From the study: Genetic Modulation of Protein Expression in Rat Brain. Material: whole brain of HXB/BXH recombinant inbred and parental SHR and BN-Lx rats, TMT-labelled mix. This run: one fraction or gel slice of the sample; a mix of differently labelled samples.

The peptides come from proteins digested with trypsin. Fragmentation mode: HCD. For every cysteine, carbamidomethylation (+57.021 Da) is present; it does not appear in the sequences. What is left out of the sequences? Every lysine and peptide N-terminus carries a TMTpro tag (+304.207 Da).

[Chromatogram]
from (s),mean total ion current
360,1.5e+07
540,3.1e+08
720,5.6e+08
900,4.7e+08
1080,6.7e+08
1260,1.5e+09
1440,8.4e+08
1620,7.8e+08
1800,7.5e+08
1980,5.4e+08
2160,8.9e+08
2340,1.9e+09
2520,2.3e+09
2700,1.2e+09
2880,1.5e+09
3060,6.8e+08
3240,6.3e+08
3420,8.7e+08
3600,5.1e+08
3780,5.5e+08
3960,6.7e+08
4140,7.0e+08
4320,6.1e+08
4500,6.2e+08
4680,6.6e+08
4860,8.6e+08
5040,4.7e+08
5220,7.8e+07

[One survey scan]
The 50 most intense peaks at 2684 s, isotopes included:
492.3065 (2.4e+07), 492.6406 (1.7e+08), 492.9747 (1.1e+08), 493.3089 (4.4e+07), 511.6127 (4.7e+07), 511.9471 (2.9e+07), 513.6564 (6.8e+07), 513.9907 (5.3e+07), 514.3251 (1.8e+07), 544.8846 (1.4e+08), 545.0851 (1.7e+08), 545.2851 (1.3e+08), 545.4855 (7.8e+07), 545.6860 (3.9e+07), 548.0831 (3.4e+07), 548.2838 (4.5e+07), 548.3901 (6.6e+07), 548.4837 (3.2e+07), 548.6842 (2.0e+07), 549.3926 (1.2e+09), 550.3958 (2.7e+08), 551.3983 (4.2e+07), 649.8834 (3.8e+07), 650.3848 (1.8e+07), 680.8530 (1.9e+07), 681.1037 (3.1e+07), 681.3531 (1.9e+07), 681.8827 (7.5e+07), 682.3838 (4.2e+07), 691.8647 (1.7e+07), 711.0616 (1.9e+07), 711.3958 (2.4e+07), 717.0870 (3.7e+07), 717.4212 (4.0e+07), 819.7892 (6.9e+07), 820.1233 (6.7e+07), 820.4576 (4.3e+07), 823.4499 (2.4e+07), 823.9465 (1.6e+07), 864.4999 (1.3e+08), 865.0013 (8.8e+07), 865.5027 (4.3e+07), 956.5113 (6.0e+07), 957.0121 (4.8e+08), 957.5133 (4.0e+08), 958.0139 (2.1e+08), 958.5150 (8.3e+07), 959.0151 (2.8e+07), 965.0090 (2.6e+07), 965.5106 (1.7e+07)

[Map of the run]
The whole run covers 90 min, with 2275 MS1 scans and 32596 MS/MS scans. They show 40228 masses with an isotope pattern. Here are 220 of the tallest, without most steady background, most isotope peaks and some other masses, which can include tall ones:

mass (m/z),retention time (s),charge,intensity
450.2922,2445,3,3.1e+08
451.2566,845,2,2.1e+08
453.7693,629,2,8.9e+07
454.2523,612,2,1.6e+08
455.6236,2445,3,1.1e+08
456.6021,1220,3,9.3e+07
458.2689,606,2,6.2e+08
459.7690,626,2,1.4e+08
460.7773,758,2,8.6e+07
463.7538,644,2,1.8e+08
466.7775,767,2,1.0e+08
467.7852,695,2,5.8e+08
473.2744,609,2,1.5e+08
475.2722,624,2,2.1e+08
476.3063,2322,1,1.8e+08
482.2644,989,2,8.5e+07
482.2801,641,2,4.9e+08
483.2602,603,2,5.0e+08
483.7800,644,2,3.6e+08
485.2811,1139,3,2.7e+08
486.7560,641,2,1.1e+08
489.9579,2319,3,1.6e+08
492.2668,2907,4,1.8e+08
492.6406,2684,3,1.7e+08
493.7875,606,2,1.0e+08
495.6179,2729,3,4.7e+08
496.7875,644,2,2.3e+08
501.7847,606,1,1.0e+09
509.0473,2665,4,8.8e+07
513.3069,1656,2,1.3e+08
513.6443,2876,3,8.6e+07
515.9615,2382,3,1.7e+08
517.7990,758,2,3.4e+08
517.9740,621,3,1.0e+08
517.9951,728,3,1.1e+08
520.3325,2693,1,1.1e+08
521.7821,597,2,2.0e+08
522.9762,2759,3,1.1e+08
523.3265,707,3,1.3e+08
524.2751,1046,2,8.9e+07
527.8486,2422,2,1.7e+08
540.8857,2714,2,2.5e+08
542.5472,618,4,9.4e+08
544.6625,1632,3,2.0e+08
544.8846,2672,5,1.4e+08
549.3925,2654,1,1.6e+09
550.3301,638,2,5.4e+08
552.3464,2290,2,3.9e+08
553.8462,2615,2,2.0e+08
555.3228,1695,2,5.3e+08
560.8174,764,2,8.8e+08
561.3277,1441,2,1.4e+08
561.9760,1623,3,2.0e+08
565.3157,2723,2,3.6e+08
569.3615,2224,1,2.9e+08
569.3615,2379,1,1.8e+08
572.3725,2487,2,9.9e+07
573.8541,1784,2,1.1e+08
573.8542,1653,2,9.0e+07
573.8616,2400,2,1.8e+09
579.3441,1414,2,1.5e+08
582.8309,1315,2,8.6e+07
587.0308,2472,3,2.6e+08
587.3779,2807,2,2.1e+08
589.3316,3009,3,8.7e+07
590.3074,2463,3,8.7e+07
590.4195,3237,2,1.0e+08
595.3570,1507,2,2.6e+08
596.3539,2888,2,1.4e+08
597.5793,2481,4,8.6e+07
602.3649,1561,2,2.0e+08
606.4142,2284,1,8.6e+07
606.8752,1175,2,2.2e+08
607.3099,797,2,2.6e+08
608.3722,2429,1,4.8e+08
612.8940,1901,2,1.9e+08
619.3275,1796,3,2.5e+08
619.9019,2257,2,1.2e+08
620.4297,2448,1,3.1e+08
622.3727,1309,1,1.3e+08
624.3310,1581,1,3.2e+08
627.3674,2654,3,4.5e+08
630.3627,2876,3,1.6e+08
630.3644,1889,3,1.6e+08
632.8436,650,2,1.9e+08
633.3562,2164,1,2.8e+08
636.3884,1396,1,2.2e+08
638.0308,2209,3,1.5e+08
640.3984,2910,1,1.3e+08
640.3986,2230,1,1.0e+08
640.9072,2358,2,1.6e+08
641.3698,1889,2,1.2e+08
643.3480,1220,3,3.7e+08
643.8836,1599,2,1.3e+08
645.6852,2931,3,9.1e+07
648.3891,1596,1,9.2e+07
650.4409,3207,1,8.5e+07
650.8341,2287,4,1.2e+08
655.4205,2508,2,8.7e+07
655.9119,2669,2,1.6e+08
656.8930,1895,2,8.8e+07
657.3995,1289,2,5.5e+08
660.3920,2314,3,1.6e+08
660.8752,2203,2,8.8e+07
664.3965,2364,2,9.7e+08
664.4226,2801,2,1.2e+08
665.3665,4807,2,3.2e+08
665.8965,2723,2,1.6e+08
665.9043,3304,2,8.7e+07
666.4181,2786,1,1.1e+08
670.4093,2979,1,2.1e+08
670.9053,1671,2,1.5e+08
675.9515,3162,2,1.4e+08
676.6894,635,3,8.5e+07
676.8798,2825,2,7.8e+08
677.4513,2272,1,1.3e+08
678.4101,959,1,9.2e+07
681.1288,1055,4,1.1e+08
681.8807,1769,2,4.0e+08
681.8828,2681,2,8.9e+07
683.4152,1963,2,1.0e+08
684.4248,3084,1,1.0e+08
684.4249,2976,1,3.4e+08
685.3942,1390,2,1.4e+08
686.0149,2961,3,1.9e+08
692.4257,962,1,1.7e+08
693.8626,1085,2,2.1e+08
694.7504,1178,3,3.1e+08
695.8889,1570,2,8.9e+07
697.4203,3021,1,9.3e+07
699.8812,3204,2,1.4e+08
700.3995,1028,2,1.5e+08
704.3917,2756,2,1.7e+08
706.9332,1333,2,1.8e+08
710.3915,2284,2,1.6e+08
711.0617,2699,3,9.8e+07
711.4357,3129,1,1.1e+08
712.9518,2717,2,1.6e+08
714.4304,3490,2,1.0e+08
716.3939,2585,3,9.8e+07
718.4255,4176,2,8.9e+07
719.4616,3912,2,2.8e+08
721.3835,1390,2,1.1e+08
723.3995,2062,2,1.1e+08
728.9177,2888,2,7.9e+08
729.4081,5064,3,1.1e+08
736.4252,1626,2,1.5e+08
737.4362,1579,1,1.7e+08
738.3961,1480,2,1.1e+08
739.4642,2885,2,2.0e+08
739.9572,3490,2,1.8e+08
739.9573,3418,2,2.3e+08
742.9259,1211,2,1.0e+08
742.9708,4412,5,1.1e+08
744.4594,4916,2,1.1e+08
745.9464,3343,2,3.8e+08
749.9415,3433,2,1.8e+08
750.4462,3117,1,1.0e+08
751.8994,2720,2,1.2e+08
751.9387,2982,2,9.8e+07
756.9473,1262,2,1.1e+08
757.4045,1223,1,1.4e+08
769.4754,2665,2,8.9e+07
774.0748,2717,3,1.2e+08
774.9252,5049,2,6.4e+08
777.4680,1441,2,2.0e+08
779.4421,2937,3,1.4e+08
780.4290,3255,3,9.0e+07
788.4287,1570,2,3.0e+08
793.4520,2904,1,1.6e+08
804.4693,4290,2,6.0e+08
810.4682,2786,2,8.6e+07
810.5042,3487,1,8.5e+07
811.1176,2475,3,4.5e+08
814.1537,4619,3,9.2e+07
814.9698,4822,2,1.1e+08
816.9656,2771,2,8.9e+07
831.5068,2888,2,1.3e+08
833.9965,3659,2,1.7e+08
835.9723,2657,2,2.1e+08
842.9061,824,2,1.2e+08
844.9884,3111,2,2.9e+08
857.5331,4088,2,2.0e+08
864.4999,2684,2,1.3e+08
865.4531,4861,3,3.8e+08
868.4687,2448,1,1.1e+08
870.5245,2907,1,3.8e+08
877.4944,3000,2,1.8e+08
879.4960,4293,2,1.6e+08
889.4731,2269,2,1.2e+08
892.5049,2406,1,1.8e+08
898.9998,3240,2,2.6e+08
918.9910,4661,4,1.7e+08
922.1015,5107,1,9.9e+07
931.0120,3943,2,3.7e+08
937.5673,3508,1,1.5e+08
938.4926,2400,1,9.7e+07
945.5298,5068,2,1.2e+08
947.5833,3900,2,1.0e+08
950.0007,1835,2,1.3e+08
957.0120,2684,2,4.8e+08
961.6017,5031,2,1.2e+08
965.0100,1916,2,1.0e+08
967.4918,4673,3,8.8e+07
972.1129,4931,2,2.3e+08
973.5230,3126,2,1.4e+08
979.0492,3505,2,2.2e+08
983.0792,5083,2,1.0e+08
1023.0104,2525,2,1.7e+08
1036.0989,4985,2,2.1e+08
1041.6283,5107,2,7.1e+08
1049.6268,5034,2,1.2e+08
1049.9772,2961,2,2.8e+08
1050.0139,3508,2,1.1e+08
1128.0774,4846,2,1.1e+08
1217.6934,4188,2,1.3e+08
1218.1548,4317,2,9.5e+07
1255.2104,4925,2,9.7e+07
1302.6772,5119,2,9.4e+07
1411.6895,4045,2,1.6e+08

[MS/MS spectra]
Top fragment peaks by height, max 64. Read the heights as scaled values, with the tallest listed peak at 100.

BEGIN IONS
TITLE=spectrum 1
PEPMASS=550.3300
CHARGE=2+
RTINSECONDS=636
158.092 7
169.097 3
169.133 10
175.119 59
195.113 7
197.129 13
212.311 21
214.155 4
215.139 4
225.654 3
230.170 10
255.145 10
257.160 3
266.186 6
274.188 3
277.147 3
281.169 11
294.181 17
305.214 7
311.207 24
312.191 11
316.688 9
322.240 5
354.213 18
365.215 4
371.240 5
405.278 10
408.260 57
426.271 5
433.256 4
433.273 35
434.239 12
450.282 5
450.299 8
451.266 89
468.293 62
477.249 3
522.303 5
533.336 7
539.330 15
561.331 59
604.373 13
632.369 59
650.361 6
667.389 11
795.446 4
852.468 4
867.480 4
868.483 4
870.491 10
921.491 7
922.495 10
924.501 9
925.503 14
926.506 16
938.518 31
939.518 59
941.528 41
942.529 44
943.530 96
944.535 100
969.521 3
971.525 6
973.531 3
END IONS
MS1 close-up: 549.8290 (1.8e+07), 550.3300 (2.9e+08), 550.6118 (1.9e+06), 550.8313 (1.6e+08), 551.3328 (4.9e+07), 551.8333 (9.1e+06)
Labelled peaks: 175.119 -> y1 | 274.188 -> y2 | 371.240 -> y3 | 468.293 -> y4 | 539.330 -> y5 | 667.389 -> y6 | 433.273 -> b1 | 561.331 -> b2 | 632.369 -> b3 | 158.092 -> y1-NH3 | 257.160 -> y2-NH3 | 354.213 -> y3-NH3 | 450.282 -> y4-H2O | 451.266 -> y4-NH3 | 522.303 -> y5-NH3 | 650.361 -> y6-NH3 | 405.278 -> a1 | 533.336 -> a2 | 604.373 -> a3 | 294.181 -> int PPV | 305.214 -> whole tag
Sequence: QQAPPVR
Match probability: 0.99

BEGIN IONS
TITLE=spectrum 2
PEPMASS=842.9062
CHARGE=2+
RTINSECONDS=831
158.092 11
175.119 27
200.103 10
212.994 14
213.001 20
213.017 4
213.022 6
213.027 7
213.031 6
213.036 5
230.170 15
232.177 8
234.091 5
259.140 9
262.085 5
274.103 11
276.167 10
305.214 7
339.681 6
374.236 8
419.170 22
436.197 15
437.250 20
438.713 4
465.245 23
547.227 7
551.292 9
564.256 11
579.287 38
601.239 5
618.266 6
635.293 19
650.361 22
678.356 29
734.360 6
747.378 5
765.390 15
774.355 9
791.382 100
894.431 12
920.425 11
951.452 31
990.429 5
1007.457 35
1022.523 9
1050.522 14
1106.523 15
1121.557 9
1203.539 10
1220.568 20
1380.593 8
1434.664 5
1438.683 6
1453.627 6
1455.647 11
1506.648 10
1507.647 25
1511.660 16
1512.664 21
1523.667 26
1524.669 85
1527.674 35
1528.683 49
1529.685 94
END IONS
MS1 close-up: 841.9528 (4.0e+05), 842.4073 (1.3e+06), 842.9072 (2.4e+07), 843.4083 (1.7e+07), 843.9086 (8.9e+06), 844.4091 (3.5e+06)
Labelled peaks: 175.119 -> y1 | 276.167 -> y2 | 436.197 -> y3 | 564.256 -> y4 | 635.293 -> y5 | 734.360 -> y6 | 791.382 -> y7 | 920.425 -> y8 | 1007.457 -> y9 | 1106.523 -> y10 | 1220.568 -> y11 | 465.245 -> b1 | 579.287 -> b2 | 678.356 -> b3 | 765.390 -> b4 | 894.431 -> b5 | 951.452 -> b6 | 1050.522 -> b7 | 1121.557 -> b8 | 158.092 -> y1-NH3 | 259.140 -> y2-NH3 | 419.170 -> y3-NH3 | 547.227 -> y4-NH3 | 618.266 -> y5-NH3 | 774.355 -> y7-NH3 | 990.429 -> y9-NH3 | 1203.539 -> y11-NH3 | 747.378 -> b4-H2O | 437.250 -> a1 | 551.292 -> a2 | 650.361 -> a3 | 1022.523 -> a7 | 200.103 -> int AQ | 234.091 -> int CT-CO | 262.085 -> int CT | 274.103 -> int SEG | 305.214 -> whole tag
Sequence: CNVSEGVAQCTR
Match probability: 0.99

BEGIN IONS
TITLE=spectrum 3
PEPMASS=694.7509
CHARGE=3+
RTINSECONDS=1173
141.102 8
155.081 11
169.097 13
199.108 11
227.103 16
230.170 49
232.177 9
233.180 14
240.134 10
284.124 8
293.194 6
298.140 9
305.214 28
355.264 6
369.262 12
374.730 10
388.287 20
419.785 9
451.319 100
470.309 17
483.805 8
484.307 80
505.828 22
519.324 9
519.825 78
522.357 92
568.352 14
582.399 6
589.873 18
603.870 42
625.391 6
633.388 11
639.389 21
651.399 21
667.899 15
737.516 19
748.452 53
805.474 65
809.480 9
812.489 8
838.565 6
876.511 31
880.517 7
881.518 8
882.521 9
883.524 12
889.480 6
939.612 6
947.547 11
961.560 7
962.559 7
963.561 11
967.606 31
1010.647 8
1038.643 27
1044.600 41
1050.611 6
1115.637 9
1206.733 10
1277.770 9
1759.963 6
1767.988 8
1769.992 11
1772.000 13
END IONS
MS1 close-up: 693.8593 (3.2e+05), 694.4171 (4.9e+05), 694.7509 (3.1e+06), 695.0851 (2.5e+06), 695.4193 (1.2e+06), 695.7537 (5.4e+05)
Labelled peaks: 451.319 -> y1 | 522.357 -> y2 | 651.399 -> y3 | 748.452 -> y4 | 374.730 -> y4(2+) | 805.474 -> y5 | 876.511 -> y6 | 947.547 -> y7 | 1044.600 -> y8 | 1115.637 -> y9 | 737.516 -> b1 | 369.262 -> b1(2+) | 838.565 -> b2 | 419.785 -> b2(2+) | 967.606 -> b3 | 484.307 -> b3(2+) | 1038.643 -> b4 | 519.825 -> b4(2+) | 568.352 -> b5(2+) | 1206.733 -> b6 | 603.870 -> b6(2+) | 1277.770 -> b7 | 639.389 -> b7(2+) | 667.899 -> b8(2+) | 633.388 -> y3-H2O | 939.612 -> a3 | 1010.647 -> a4 | 141.102 -> int AP-CO | 155.081 -> int GP | 169.097 -> int AP | 199.108 -> int PE-CO | 227.103 -> int PE | 240.134 -> int APA | 284.124 -> int GPE | 298.140 -> int EAP | 305.214 -> whole tag
Sequence: KTEAPAAGPEAK
Match probability: 0.99

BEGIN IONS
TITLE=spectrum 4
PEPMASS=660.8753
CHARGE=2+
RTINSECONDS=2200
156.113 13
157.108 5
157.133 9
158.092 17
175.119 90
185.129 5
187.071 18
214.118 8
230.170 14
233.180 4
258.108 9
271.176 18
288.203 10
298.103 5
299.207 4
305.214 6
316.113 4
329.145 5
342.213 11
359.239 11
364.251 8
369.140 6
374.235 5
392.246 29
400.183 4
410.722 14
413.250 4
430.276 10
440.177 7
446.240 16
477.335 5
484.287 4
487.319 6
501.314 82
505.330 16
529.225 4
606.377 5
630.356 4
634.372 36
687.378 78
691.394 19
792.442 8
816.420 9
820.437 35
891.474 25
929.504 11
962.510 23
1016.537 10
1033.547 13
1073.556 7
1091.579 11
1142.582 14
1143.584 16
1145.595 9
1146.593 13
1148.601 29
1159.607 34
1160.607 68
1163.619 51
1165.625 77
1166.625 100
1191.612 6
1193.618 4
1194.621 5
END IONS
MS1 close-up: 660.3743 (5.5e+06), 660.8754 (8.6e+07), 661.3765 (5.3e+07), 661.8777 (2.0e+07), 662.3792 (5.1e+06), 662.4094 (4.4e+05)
Labelled peaks: 175.119 -> y1 | 288.203 -> y2 | 359.239 -> y3 | 430.276 -> y4 | 501.314 -> y5 | 630.356 -> y6 | 687.378 -> y7 | 816.420 -> y8 | 929.504 -> y9 | 392.246 -> b1 | 505.330 -> b2 | 634.372 -> b3 | 691.394 -> b4 | 820.437 -> b5 | 891.474 -> b6 | 962.510 -> b7 | 1033.547 -> b8 | 157.108 -> y1-H2O | 158.092 -> y1-NH3 | 271.176 -> y2-NH3 | 342.213 -> y3-NH3 | 413.250 -> y4-NH3 | 484.287 -> y5-NH3 | 487.319 -> b2-H2O | 364.251 -> a1 | 477.335 -> a2 | 606.377 -> a3 | 792.442 -> a5 | 157.133 -> int AL-CO | 185.129 -> int AL | 187.071 -> int EG | 214.118 -> int AAA | 258.108 -> int GEA | 298.103 -> int EGE-H2O | 316.113 -> int EGE | 329.145 -> int GEAA | 305.214 -> whole tag
Sequence: SLEGEAAALR
Match probability: 0.99

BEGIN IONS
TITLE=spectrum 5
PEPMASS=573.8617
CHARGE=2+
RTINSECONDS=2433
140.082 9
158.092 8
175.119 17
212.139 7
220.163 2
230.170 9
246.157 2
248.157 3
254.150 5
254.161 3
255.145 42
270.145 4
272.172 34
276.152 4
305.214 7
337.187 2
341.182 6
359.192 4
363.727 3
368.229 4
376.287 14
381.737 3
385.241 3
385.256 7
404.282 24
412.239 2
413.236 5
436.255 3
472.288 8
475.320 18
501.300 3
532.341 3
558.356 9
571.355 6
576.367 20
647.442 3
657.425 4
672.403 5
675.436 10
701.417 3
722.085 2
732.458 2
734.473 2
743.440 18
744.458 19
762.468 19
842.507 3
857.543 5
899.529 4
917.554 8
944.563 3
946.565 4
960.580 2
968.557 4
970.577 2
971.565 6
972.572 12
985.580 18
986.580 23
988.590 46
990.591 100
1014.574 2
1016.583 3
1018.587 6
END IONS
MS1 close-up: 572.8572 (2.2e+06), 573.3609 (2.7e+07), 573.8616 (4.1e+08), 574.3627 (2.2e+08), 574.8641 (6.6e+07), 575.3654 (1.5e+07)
Labelled peaks: 175.119 -> y1 | 272.172 -> y2 | 385.256 -> y3 | 472.288 -> y4 | 571.355 -> y5 | 672.403 -> y6 | 743.440 -> y7 | 404.282 -> b1 | 475.320 -> b2 | 576.367 -> b3 | 675.436 -> b4 | 762.468 -> b5 | 158.092 -> y1-NH3 | 254.161 -> y2-H2O | 255.145 -> y2-NH3 | 368.229 -> y3-NH3 | 558.356 -> b3-H2O | 657.425 -> b4-H2O | 744.458 -> b5-H2O | 857.543 -> b6-H2O | 376.287 -> a1 | 647.442 -> a4 | 734.473 -> a5 | 359.192 -> int ATVS | 305.214 -> whole tag
Sequence: VATVSLPR
Match probability: 0.99

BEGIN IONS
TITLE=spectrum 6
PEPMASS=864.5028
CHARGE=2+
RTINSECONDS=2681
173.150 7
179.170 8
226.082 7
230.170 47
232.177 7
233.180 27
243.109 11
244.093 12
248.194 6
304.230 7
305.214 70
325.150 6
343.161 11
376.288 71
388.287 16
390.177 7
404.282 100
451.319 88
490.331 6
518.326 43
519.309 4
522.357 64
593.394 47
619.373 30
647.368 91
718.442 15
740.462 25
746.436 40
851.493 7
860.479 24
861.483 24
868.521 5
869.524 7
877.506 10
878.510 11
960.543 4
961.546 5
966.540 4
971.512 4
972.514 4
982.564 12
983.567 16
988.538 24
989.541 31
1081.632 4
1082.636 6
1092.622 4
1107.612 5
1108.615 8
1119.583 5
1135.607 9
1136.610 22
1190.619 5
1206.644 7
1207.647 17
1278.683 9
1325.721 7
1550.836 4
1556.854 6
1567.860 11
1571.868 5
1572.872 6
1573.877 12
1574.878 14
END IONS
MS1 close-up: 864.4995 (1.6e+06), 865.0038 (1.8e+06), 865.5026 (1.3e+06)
Labelled peaks: 451.319 -> y1 | 522.357 -> y2 | 593.394 -> y3 | 740.462 -> y4 | 868.521 -> y5 | 982.564 -> y6 | 1081.632 -> y7 | 404.282 -> b1 | 518.326 -> b2 | 647.368 -> b3 | 746.436 -> b4 | 860.479 -> b5 | 988.538 -> b6 | 1135.607 -> b7 | 1206.644 -> b8 | 851.493 -> y5-NH3 | 971.512 -> b6-NH3 | 376.288 -> a1 | 490.331 -> a2 | 619.373 -> a3 | 718.442 -> a4 | 960.543 -> a6 | 1107.612 -> a7 | 226.082 -> int NE-H2O | 243.109 -> int NQ | 244.093 -> int NE | 325.150 -> int NEV-H2O | 343.161 -> int NEV | 390.177 -> int NQF | 305.214 -> whole tag | 861.483 -> b5 iso1 | 972.514 -> b6-NH3 iso1
Sequence: VNEVNQFAAK
Match probability: 0.99

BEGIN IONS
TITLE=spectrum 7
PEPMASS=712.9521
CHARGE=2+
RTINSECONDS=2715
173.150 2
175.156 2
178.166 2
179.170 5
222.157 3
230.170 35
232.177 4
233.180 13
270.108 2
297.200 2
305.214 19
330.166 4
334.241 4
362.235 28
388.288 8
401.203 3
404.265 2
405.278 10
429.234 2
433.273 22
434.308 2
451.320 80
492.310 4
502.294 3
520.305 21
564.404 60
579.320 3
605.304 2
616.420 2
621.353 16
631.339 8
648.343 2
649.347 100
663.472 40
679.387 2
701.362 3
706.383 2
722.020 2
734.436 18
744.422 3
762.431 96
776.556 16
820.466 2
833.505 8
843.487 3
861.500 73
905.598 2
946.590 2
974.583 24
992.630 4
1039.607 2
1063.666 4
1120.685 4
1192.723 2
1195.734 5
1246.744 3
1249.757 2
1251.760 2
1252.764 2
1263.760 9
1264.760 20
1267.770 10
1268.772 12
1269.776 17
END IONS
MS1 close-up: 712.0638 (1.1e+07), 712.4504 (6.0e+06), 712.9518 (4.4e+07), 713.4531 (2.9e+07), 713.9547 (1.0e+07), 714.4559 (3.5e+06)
Labelled peaks: 451.320 -> y1 | 564.404 -> y2 | 663.472 -> y3 | 776.556 -> y4 | 905.598 -> y5 | 992.630 -> y6 | 1063.666 -> y7 | 362.235 -> b1 | 433.273 -> b2 | 520.305 -> b3 | 649.347 -> b4 | 762.431 -> b5 | 861.500 -> b6 | 974.583 -> b7 | 502.294 -> b3-H2O | 631.339 -> b4-H2O | 744.422 -> b5-H2O | 843.487 -> b6-H2O | 334.241 -> a1 | 405.278 -> a2 | 492.310 -> a3 | 621.353 -> a4 | 734.436 -> a5 | 833.505 -> a6 | 946.590 -> a7 | 330.166 -> int SEI | 401.203 -> int ASEI | 429.234 -> int SEIV | 305.214 -> whole tag
Sequence: GASEIVLK
Match probability: 0.99

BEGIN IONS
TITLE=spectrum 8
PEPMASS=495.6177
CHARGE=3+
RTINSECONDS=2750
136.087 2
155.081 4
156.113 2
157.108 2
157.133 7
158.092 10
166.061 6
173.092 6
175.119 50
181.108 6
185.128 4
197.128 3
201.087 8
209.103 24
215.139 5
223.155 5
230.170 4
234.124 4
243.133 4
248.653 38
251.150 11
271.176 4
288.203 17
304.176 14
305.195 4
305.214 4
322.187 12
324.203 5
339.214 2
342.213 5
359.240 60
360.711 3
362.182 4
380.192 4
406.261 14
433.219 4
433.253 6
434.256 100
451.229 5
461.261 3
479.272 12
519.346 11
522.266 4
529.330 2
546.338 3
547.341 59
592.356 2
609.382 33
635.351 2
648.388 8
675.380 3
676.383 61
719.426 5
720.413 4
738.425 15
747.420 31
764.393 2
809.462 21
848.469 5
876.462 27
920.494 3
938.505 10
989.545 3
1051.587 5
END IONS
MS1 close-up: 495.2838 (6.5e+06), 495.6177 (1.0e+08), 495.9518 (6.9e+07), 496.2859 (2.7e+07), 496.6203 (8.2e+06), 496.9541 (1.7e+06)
Labelled peaks: 175.119 -> y1 | 288.203 -> y2 | 359.240 -> y3 | 248.653 -> y4(2+) | 609.382 -> y5 | 305.195 -> y5(2+) | 738.425 -> y6 | 809.462 -> y7 | 938.505 -> y8 | 1051.587 -> y9 | 434.256 -> b1 | 547.341 -> b2 | 676.383 -> b3 | 747.420 -> b4 | 876.462 -> b5 | 989.545 -> b6 | 157.108 -> y1-H2O | 158.092 -> y1-NH3 | 271.176 -> y2-NH3 | 342.213 -> y3-NH3 | 479.272 -> y4-NH3 | 592.356 -> y5-NH3 | 720.413 -> y6-H2O | 360.711 -> y6-H2O(2+) | 920.494 -> y8-H2O | 529.330 -> b2-H2O | 406.261 -> a1 | 519.346 -> a2 | 648.388 -> a3 | 719.426 -> a4 | 848.469 -> a5 | 157.133 -> int AL-CO | 173.092 -> int EA-CO | 181.108 -> int HA-CO | 185.128 -> int AL | 201.087 -> int EA | 209.103 -> int HA | 215.139 -> int IE-CO | 223.155 -> int IH-CO | 243.133 -> int IE | 251.150 -> int IH | 322.187 -> int IHA | 362.182 -> int EIH-H2O | 380.192 -> int EIH | 451.229 -> int AEIH | 305.214 -> whole tag
Sequence: EIEAEIHALR
Match probability: 0.99

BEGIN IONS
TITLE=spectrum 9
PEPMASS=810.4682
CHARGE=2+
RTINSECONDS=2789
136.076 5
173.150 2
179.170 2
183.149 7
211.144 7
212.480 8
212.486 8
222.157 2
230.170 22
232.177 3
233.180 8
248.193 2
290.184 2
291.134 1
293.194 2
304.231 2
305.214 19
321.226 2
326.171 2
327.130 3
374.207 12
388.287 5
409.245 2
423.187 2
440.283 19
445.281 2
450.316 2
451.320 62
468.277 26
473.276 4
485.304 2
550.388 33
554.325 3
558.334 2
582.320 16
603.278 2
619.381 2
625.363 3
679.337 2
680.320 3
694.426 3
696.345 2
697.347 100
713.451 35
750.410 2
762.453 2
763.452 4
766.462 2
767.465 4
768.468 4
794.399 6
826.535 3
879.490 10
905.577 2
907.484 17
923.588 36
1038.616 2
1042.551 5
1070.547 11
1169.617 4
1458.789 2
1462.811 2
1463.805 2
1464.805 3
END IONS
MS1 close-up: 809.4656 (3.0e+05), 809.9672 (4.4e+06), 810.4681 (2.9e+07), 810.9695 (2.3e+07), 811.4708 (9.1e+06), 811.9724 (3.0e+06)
Labelled peaks: 451.320 -> y1 | 550.388 -> y2 | 713.451 -> y3 | 826.535 -> y4 | 923.588 -> y5 | 1038.616 -> y6 | 468.277 -> b1 | 582.320 -> b2 | 697.347 -> b3 | 794.399 -> b4 | 907.484 -> b5 | 1070.547 -> b6 | 1169.617 -> b7 | 679.337 -> b3-H2O | 680.320 -> b3-NH3 | 440.283 -> a1 | 554.325 -> a2 | 879.490 -> a5 | 1042.551 -> a6 | 183.149 -> int PI-CO | 211.144 -> int PI | 326.171 -> int DPI | 327.130 -> int NDP | 374.207 -> int PIY | 473.276 -> int PIYV | 136.076 -> Imm-Y | 305.214 -> whole tag
Sequence: YNDPIYVK
Match probability: 0.99

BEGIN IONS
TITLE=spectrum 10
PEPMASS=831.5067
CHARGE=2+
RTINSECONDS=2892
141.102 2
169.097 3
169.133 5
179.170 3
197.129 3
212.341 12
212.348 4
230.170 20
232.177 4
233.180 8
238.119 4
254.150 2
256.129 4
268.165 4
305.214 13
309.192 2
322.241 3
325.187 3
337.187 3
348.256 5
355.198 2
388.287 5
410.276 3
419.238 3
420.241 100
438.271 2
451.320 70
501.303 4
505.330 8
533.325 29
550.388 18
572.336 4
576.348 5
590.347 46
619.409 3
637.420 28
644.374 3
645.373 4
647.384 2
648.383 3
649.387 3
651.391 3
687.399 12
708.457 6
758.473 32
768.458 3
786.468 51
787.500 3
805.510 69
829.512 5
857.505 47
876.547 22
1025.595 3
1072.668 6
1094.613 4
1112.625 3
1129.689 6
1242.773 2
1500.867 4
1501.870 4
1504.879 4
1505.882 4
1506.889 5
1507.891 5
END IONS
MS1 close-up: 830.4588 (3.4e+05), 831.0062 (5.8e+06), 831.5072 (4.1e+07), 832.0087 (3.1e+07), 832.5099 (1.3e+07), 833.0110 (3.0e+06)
Labelled peaks: 451.320 -> y1 | 550.388 -> y2 | 637.420 -> y3 | 708.457 -> y4 | 805.510 -> y5 | 876.547 -> y6 | 1072.668 -> y8 | 1129.689 -> y9 | 1242.773 -> y10 | 420.241 -> b1 | 533.325 -> b2 | 590.347 -> b3 | 687.399 -> b4 | 786.468 -> b5 | 857.505 -> b6 | 1025.595 -> b8 | 1112.625 -> b9 | 619.409 -> y3-H2O | 787.500 -> y5-H2O | 572.336 -> b3-H2O | 768.458 -> b5-H2O | 1094.613 -> b9-H2O | 505.330 -> a2 | 758.473 -> a5 | 829.512 -> a6 | 141.102 -> int AP-CO | 169.097 -> int AP | 169.133 -> int PV-CO | 197.129 -> int PV | 238.119 -> int PAS-H2O | 254.150 -> int GPV | 256.129 -> int PAS | 268.165 -> int LGP | 325.187 -> int GPVA | 355.198 -> int PASV | 305.214 -> whole tag
Sequence: DLGPVAPASVK
Match probability: 0.99

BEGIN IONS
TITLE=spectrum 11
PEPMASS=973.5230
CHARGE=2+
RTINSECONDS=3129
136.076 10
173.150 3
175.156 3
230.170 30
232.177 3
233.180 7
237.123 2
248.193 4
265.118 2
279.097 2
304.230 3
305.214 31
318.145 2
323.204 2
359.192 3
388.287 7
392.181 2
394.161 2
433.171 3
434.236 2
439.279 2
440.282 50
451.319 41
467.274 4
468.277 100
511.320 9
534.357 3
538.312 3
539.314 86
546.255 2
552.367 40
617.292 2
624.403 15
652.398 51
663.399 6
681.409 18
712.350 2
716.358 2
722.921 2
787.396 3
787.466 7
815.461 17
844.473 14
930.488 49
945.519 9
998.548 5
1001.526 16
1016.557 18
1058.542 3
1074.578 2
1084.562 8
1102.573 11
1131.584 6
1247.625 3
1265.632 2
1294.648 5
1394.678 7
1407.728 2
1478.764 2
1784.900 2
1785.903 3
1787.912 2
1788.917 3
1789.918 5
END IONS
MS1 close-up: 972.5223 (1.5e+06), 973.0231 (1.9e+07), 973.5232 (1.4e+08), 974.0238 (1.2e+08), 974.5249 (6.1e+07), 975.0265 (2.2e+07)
Labelled peaks: 451.319 -> y1 | 552.367 -> y2 | 681.409 -> y3 | 844.473 -> y4 | 945.519 -> y5 | 1016.557 -> y6 | 1131.584 -> y7 | 1294.648 -> y8 | 1407.728 -> y9 | 1478.764 -> y10 | 468.277 -> b1 | 539.314 -> b2 | 652.398 -> b3 | 815.461 -> b4 | 930.488 -> b5 | 1001.526 -> b6 | 1102.573 -> b7 | 1265.632 -> b8 | 1394.678 -> b9 | 534.357 -> y2-H2O | 663.399 -> y3-H2O | 998.548 -> y6-H2O | 1084.562 -> b7-H2O | 1247.625 -> b8-H2O | 440.282 -> a1 | 511.320 -> a2 | 624.403 -> a3 | 787.466 -> a4 | 1074.578 -> a7 | 237.123 -> int TY-CO | 265.118 -> int TY | 279.097 -> int YD | 392.181 -> int LYD | 394.161 -> int TYE | 136.076 -> Imm-Y | 305.214 -> whole tag
Sequence: YALYDATYETK
Match probability: 0.99

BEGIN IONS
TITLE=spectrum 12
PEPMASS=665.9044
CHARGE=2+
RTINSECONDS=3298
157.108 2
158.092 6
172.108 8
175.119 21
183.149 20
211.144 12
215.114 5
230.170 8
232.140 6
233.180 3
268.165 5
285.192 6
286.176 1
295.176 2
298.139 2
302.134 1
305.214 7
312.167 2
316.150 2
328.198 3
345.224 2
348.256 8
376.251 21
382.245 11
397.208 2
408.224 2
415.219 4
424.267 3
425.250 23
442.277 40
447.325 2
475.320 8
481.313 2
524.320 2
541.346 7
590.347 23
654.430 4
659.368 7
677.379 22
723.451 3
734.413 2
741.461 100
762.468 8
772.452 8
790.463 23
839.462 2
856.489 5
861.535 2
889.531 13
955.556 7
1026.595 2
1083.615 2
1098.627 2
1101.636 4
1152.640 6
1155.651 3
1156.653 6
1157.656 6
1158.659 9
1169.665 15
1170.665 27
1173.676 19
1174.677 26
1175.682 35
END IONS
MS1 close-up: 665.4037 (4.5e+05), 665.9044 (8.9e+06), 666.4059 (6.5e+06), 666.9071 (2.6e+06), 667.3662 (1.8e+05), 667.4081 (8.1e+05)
Labelled peaks: 175.119 -> y1 | 232.140 -> y2 | 345.224 -> y3 | 442.277 -> y4 | 541.346 -> y5 | 654.430 -> y6 | 741.461 -> y7 | 856.489 -> y8 | 955.556 -> y9 | 376.251 -> b1 | 475.320 -> b2 | 590.347 -> b3 | 677.379 -> b4 | 790.463 -> b5 | 889.531 -> b6 | 157.108 -> y1-H2O | 158.092 -> y1-NH3 | 215.114 -> y2-NH3 | 328.198 -> y3-NH3 | 424.267 -> y4-H2O | 425.250 -> y4-NH3 | 524.320 -> y5-NH3 | 723.451 -> y7-H2O | 839.462 -> y8-NH3 | 659.368 -> b4-H2O | 772.452 -> b5-H2O | 348.256 -> a1 | 447.325 -> a2 | 762.468 -> a5 | 861.535 -> a6 | 183.149 -> int PI-CO | 211.144 -> int PI | 268.165 -> int PIG | 298.139 -> int DSL-H2O | 302.134 -> int VDS | 316.150 -> int DSL | 415.219 -> int VDSL | 305.214 -> whole tag
Sequence: AVDSLVPIGR
Match probability: 0.99

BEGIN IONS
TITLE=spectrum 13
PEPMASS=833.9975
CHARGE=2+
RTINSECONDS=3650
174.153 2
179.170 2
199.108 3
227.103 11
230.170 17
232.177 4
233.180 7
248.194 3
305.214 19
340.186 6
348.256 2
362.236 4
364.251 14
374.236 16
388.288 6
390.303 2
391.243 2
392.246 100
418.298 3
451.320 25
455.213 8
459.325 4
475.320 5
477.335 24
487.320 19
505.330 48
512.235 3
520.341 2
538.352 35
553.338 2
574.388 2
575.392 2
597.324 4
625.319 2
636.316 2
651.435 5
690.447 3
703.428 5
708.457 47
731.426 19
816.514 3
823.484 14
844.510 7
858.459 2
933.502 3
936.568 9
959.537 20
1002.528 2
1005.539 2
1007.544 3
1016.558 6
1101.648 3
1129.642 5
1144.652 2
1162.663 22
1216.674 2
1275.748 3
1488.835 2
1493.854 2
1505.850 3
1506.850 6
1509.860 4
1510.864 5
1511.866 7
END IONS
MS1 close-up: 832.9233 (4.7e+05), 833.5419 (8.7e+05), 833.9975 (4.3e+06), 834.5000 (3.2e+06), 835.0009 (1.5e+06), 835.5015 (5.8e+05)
Labelled peaks: 451.320 -> y1 | 538.352 -> y2 | 651.435 -> y3 | 708.457 -> y4 | 823.484 -> y5 | 936.568 -> y6 | 1162.663 -> y8 | 1275.748 -> y9 | 392.246 -> b1 | 505.330 -> b2 | 731.426 -> b4 | 844.510 -> b5 | 959.537 -> b6 | 1016.558 -> b7 | 1129.642 -> b8 | 1216.674 -> b9 | 520.341 -> y2-H2O | 690.447 -> y4-H2O | 1144.652 -> y8-H2O | 487.320 -> b2-H2O | 364.251 -> a1 | 477.335 -> a2 | 574.388 -> a3 | 703.428 -> a4 | 816.514 -> a5 | 1101.648 -> a8 | 199.108 -> int PE-CO | 227.103 -> int PE | 340.186 -> int LPE | 455.213 -> int PEID | 512.235 -> int PEIDG | 625.319 -> int PEIDGL | 305.214 -> whole tag
Sequence: SLPEIDGLSK
Match probability: 0.99

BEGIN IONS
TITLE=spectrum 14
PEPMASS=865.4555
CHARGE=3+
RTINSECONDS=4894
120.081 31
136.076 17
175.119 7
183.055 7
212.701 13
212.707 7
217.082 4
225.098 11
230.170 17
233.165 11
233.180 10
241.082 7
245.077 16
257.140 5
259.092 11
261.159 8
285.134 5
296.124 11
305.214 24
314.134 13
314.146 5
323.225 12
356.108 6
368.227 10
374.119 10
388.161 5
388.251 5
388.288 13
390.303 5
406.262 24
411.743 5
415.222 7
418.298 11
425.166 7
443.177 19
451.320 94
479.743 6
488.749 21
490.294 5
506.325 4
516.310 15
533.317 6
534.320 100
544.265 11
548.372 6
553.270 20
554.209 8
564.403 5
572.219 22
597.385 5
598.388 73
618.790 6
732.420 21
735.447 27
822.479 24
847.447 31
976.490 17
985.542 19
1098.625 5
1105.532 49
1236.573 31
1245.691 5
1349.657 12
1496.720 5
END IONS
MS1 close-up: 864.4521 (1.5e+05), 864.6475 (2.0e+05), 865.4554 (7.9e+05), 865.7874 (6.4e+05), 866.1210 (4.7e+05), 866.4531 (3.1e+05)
Labelled peaks: 451.320 -> y1 | 598.388 -> y2 | 735.447 -> y3 | 368.227 -> y3(2+) | 822.479 -> y4 | 411.743 -> y4(2+) | 985.542 -> y5 | 1098.625 -> y6 | 1245.691 -> y7 | 406.262 -> b1 | 534.320 -> b2 | 732.420 -> b4 | 847.447 -> b5 | 976.490 -> b6 | 1105.532 -> b7 | 1236.573 -> b8 | 1349.657 -> b9 | 1496.720 -> b10 | 516.310 -> b2-H2O | 506.325 -> a2 | 217.082 -> int TD | 225.098 -> int SH | 233.165 -> int LF-CO | 241.082 -> int EE-H2O | 245.077 -> int DE | 257.140 -> int HF-CO | 259.092 -> int EE | 261.159 -> int LF | 285.134 -> int HF | 296.124 -> int PTD-H2O | 314.134 -> int PTD | 356.108 -> int DEE-H2O | 374.119 -> int DEE | 388.161 -> int YSH | 443.177 -> int PTDE | 572.219 -> int PTDEE | 120.081 -> Imm-F | 136.076 -> Imm-Y | 305.214 -> whole tag
Sequence: TQPTDEEMLFIYSHFK
Match probability: 0.99

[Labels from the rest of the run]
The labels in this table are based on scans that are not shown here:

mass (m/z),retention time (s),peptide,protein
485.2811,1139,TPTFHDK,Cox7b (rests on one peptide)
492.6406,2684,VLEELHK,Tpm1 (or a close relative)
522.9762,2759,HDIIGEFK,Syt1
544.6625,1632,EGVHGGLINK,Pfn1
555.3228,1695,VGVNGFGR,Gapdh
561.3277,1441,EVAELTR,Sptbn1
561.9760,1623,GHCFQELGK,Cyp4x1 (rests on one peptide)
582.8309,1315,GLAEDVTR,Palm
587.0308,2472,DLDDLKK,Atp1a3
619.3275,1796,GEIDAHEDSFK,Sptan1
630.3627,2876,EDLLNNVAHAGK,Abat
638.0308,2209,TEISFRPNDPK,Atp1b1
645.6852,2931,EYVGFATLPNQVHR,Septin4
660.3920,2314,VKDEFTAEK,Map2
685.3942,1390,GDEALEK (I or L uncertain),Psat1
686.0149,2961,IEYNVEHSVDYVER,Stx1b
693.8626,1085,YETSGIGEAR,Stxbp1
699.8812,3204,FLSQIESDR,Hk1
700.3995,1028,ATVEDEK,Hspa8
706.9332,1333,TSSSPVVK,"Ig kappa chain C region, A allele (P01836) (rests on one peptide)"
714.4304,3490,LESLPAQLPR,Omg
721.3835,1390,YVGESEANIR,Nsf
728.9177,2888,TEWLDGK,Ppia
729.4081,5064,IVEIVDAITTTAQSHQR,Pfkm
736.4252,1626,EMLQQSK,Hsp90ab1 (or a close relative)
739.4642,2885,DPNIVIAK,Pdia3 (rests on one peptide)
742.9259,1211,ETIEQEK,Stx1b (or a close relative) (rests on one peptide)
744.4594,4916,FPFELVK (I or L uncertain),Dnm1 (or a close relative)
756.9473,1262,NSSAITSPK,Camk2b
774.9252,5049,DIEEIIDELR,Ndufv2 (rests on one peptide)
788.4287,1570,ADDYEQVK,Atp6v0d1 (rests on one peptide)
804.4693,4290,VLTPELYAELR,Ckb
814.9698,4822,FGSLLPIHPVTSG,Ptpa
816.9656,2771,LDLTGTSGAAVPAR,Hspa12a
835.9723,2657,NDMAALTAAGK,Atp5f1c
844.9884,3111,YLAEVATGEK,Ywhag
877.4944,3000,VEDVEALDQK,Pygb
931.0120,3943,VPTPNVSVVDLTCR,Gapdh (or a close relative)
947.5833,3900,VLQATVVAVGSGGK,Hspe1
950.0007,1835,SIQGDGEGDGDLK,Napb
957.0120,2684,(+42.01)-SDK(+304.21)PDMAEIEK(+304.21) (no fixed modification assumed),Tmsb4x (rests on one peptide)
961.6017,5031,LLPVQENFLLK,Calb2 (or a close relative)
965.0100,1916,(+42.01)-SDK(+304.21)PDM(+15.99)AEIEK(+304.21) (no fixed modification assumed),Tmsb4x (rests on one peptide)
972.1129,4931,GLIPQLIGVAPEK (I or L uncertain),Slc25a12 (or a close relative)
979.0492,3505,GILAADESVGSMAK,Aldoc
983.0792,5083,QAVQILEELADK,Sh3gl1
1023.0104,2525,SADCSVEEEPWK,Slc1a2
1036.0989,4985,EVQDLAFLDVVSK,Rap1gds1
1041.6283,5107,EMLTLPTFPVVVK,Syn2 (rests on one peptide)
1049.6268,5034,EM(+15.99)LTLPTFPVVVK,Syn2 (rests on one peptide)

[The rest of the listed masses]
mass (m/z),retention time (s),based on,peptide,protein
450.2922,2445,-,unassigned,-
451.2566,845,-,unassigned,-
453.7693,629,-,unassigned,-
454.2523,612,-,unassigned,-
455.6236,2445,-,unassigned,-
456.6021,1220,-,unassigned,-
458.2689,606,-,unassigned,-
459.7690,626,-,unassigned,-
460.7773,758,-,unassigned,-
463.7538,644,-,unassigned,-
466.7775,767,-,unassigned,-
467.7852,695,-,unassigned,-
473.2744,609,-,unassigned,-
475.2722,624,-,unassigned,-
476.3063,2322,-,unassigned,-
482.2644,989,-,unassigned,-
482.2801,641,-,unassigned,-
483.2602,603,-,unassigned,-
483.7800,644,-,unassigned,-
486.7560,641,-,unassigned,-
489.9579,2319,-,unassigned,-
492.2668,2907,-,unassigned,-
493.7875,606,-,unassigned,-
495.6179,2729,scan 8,EIEAEIHALR,Nefm
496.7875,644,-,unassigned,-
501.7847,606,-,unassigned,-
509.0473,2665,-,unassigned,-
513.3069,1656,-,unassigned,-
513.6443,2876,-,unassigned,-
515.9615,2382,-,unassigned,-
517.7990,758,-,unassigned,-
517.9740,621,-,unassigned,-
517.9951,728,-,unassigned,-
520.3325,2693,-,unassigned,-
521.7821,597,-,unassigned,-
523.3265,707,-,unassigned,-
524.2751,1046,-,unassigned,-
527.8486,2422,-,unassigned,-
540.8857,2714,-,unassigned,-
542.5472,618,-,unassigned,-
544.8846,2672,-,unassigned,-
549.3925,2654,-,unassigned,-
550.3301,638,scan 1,QQAPPVR,Dpysl2
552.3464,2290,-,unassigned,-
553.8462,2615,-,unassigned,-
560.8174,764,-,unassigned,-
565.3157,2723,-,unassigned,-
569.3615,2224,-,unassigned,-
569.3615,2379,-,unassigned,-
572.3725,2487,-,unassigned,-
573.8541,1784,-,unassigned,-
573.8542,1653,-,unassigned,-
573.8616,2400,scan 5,VATVSLPR,"Trypsin (P00761) of Sus scrofa, a contaminant"
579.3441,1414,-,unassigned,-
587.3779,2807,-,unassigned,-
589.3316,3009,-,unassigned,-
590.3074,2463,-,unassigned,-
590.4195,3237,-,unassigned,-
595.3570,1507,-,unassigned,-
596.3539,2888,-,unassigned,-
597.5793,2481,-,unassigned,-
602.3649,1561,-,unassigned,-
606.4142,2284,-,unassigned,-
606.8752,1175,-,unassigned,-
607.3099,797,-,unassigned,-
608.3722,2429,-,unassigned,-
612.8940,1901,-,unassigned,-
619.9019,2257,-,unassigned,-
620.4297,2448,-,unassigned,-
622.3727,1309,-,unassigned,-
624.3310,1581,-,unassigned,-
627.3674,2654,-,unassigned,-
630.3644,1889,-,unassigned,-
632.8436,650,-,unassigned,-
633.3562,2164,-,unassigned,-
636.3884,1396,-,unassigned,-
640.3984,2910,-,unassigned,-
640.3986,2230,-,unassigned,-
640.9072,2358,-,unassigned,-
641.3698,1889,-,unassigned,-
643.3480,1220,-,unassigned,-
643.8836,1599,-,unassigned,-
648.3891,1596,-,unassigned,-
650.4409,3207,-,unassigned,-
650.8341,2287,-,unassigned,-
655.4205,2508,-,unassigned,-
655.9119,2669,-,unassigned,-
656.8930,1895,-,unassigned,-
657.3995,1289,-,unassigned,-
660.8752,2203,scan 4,SLEGEAAALR,a variant or close relative of Nefh
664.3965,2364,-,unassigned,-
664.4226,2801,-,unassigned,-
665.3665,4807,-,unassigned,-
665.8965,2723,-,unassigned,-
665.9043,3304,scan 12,AVDSLVPIGR,Atp5f1a
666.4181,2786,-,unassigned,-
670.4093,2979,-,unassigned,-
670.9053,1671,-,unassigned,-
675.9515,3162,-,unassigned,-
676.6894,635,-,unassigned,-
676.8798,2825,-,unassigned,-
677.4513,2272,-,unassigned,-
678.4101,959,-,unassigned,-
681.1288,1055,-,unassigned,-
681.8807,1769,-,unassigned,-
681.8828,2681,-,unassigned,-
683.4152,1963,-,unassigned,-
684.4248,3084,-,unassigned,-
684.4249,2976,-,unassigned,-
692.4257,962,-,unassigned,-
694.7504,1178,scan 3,KTEAPAAGPEAK,Basp1
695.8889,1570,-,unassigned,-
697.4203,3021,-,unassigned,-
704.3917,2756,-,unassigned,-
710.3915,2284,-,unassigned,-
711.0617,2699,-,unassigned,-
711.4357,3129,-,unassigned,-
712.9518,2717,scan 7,GASEIVLK,Atp2b2
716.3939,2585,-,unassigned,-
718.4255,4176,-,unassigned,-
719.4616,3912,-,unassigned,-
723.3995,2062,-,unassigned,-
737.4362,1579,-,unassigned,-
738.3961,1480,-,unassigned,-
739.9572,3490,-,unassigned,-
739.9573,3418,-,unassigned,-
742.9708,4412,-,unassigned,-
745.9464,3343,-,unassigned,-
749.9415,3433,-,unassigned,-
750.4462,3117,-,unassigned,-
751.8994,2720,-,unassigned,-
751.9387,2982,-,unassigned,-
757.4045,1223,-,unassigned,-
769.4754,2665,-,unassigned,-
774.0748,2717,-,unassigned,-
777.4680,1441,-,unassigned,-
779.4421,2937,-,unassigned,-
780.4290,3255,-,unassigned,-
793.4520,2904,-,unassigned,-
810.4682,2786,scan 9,YNDPIYVK,Ap2b1 (or a close relative)
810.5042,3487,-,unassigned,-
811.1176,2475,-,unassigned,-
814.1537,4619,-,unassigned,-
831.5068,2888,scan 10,DLGPVAPASVK,Map6
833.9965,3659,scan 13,SLPEIDGLSK,Cadps
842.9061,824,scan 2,CNVSEGVAQCTR,Tpi1
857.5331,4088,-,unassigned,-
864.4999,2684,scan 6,VNEVNQFAAK,Sptan1
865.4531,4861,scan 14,TQPTDEEMLFIYSHFK,Dbi
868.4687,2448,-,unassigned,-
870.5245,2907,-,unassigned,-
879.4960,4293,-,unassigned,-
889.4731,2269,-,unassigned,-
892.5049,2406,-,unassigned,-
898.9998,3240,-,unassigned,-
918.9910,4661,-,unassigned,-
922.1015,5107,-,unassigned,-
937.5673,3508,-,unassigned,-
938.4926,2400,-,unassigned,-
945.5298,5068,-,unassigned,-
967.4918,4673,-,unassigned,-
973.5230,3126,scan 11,YALYDATYETK,Cfl1
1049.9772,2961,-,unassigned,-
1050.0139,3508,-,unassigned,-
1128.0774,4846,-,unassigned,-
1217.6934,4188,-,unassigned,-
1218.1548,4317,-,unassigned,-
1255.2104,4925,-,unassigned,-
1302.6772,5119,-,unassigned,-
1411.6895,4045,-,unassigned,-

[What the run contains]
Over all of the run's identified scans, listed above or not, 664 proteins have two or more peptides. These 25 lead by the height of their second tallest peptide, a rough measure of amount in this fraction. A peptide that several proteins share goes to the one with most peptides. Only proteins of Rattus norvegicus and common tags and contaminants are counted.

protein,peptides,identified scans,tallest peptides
"Glyceraldehyde-3-phosphate dehydrogenase (Gapdh, P04797)",5,55,5.3e+08 3.7e+08 1.2e+08
"Heat shock cognate 71 kDa protein (Hspa8, P63018)",9,22,6.8e+08 1.5e+08 9.4e+06
"Spectrin alpha chain, non-erythrocytic 1 (Sptan1, P16086)",16,43,2.5e+08 1.3e+08 9.4e+07
"Sodium/potassium-transporting ATPase subunit beta-1 (Atp1b1, P07340)",2,10,1.5e+08 8.5e+07
"Tubulin beta-5 chain (Tubb5, P69897) (or a close relative)",11,44,3.1e+08 8.4e+07 6.8e+07
"Heat shock 70 kDa protein 12A (Hspa12a, A0A8I6A691)",5,11,8.9e+07 8.2e+07 2.8e+06
"Dihydropyrimidinase-related protein 2 (Dpysl2, P47942)",5,12,5.4e+08 8.1e+07 3.3e+07
"Synapsin-1 (Syn1, P09951)",5,14,3.6e+08 8.0e+07 7.2e+06
"Microtubule-associated protein 2 (Map2, P15146)",13,22,1.6e+08 7.8e+07 7.2e+07
"Fructose-bisphosphate aldolase C (Aldoc, P09117)",5,45,2.2e+08 7.2e+07 4.6e+07
"Heat shock protein HSP 90-beta (Hsp90ab1, P34058)",6,16,1.5e+08 6.9e+07 2.5e+07
"Synaptic vesicle glycoprotein 2B (Sv2b, Q63564)",3,13,7.4e+07 6.8e+07 5.1e+06
"ATP-dependent 6-phosphofructokinase, muscle type (Pfkm, P47858)",2,7,1.1e+08 6.3e+07
"Microtubule-associated protein 6 (Map6, Q63560)",3,10,1.3e+08 5.7e+07 6.6e+06
"10 kDa heat shock protein, mitochondrial (Hspe1, P26772)",2,7,1.0e+08 5.7e+07
"14-3-3 protein eta (Ywhah, P68511)",2,6,8.2e+07 5.4e+07
"Dynamin-1 (Dnm1, P21575)",9,20,1.1e+08 5.3e+07 2.1e+07
"Spectrin beta chain (Sptbn1, A6JQC5)",15,23,1.4e+08 4.9e+07 3.6e+07
"Tubulin alpha-1A chain (Tuba1a, P68370) (or a close relative)",10,18,6.0e+07 4.9e+07 4.3e+06
"4-aminobutyrate aminotransferase, mitochondrial (Abat, P50554)",2,7,1.6e+08 4.9e+07
"Syntaxin-binding protein 1 (Stxbp1, P61765)",5,14,2.1e+08 4.6e+07 3.8e+07
"cAMP-dependent protein kinase type II-beta regulatory subunit (Prkar2b, P12369)",4,7,7.2e+07 4.6e+07 1.4e+07
"Prelamin-A/C (Lmna, P48679)",5,12,7.5e+07 4.4e+07 9.0e+06
"Glial fibrillary acidic protein (Gfap, P47819)",7,31,5.7e+07 4.3e+07 3.1e+07
"Plasma membrane calcium-transporting ATPase 2 (Atp2b2, P11506)",6,19,1.6e+08 3.9e+07 1.4e+07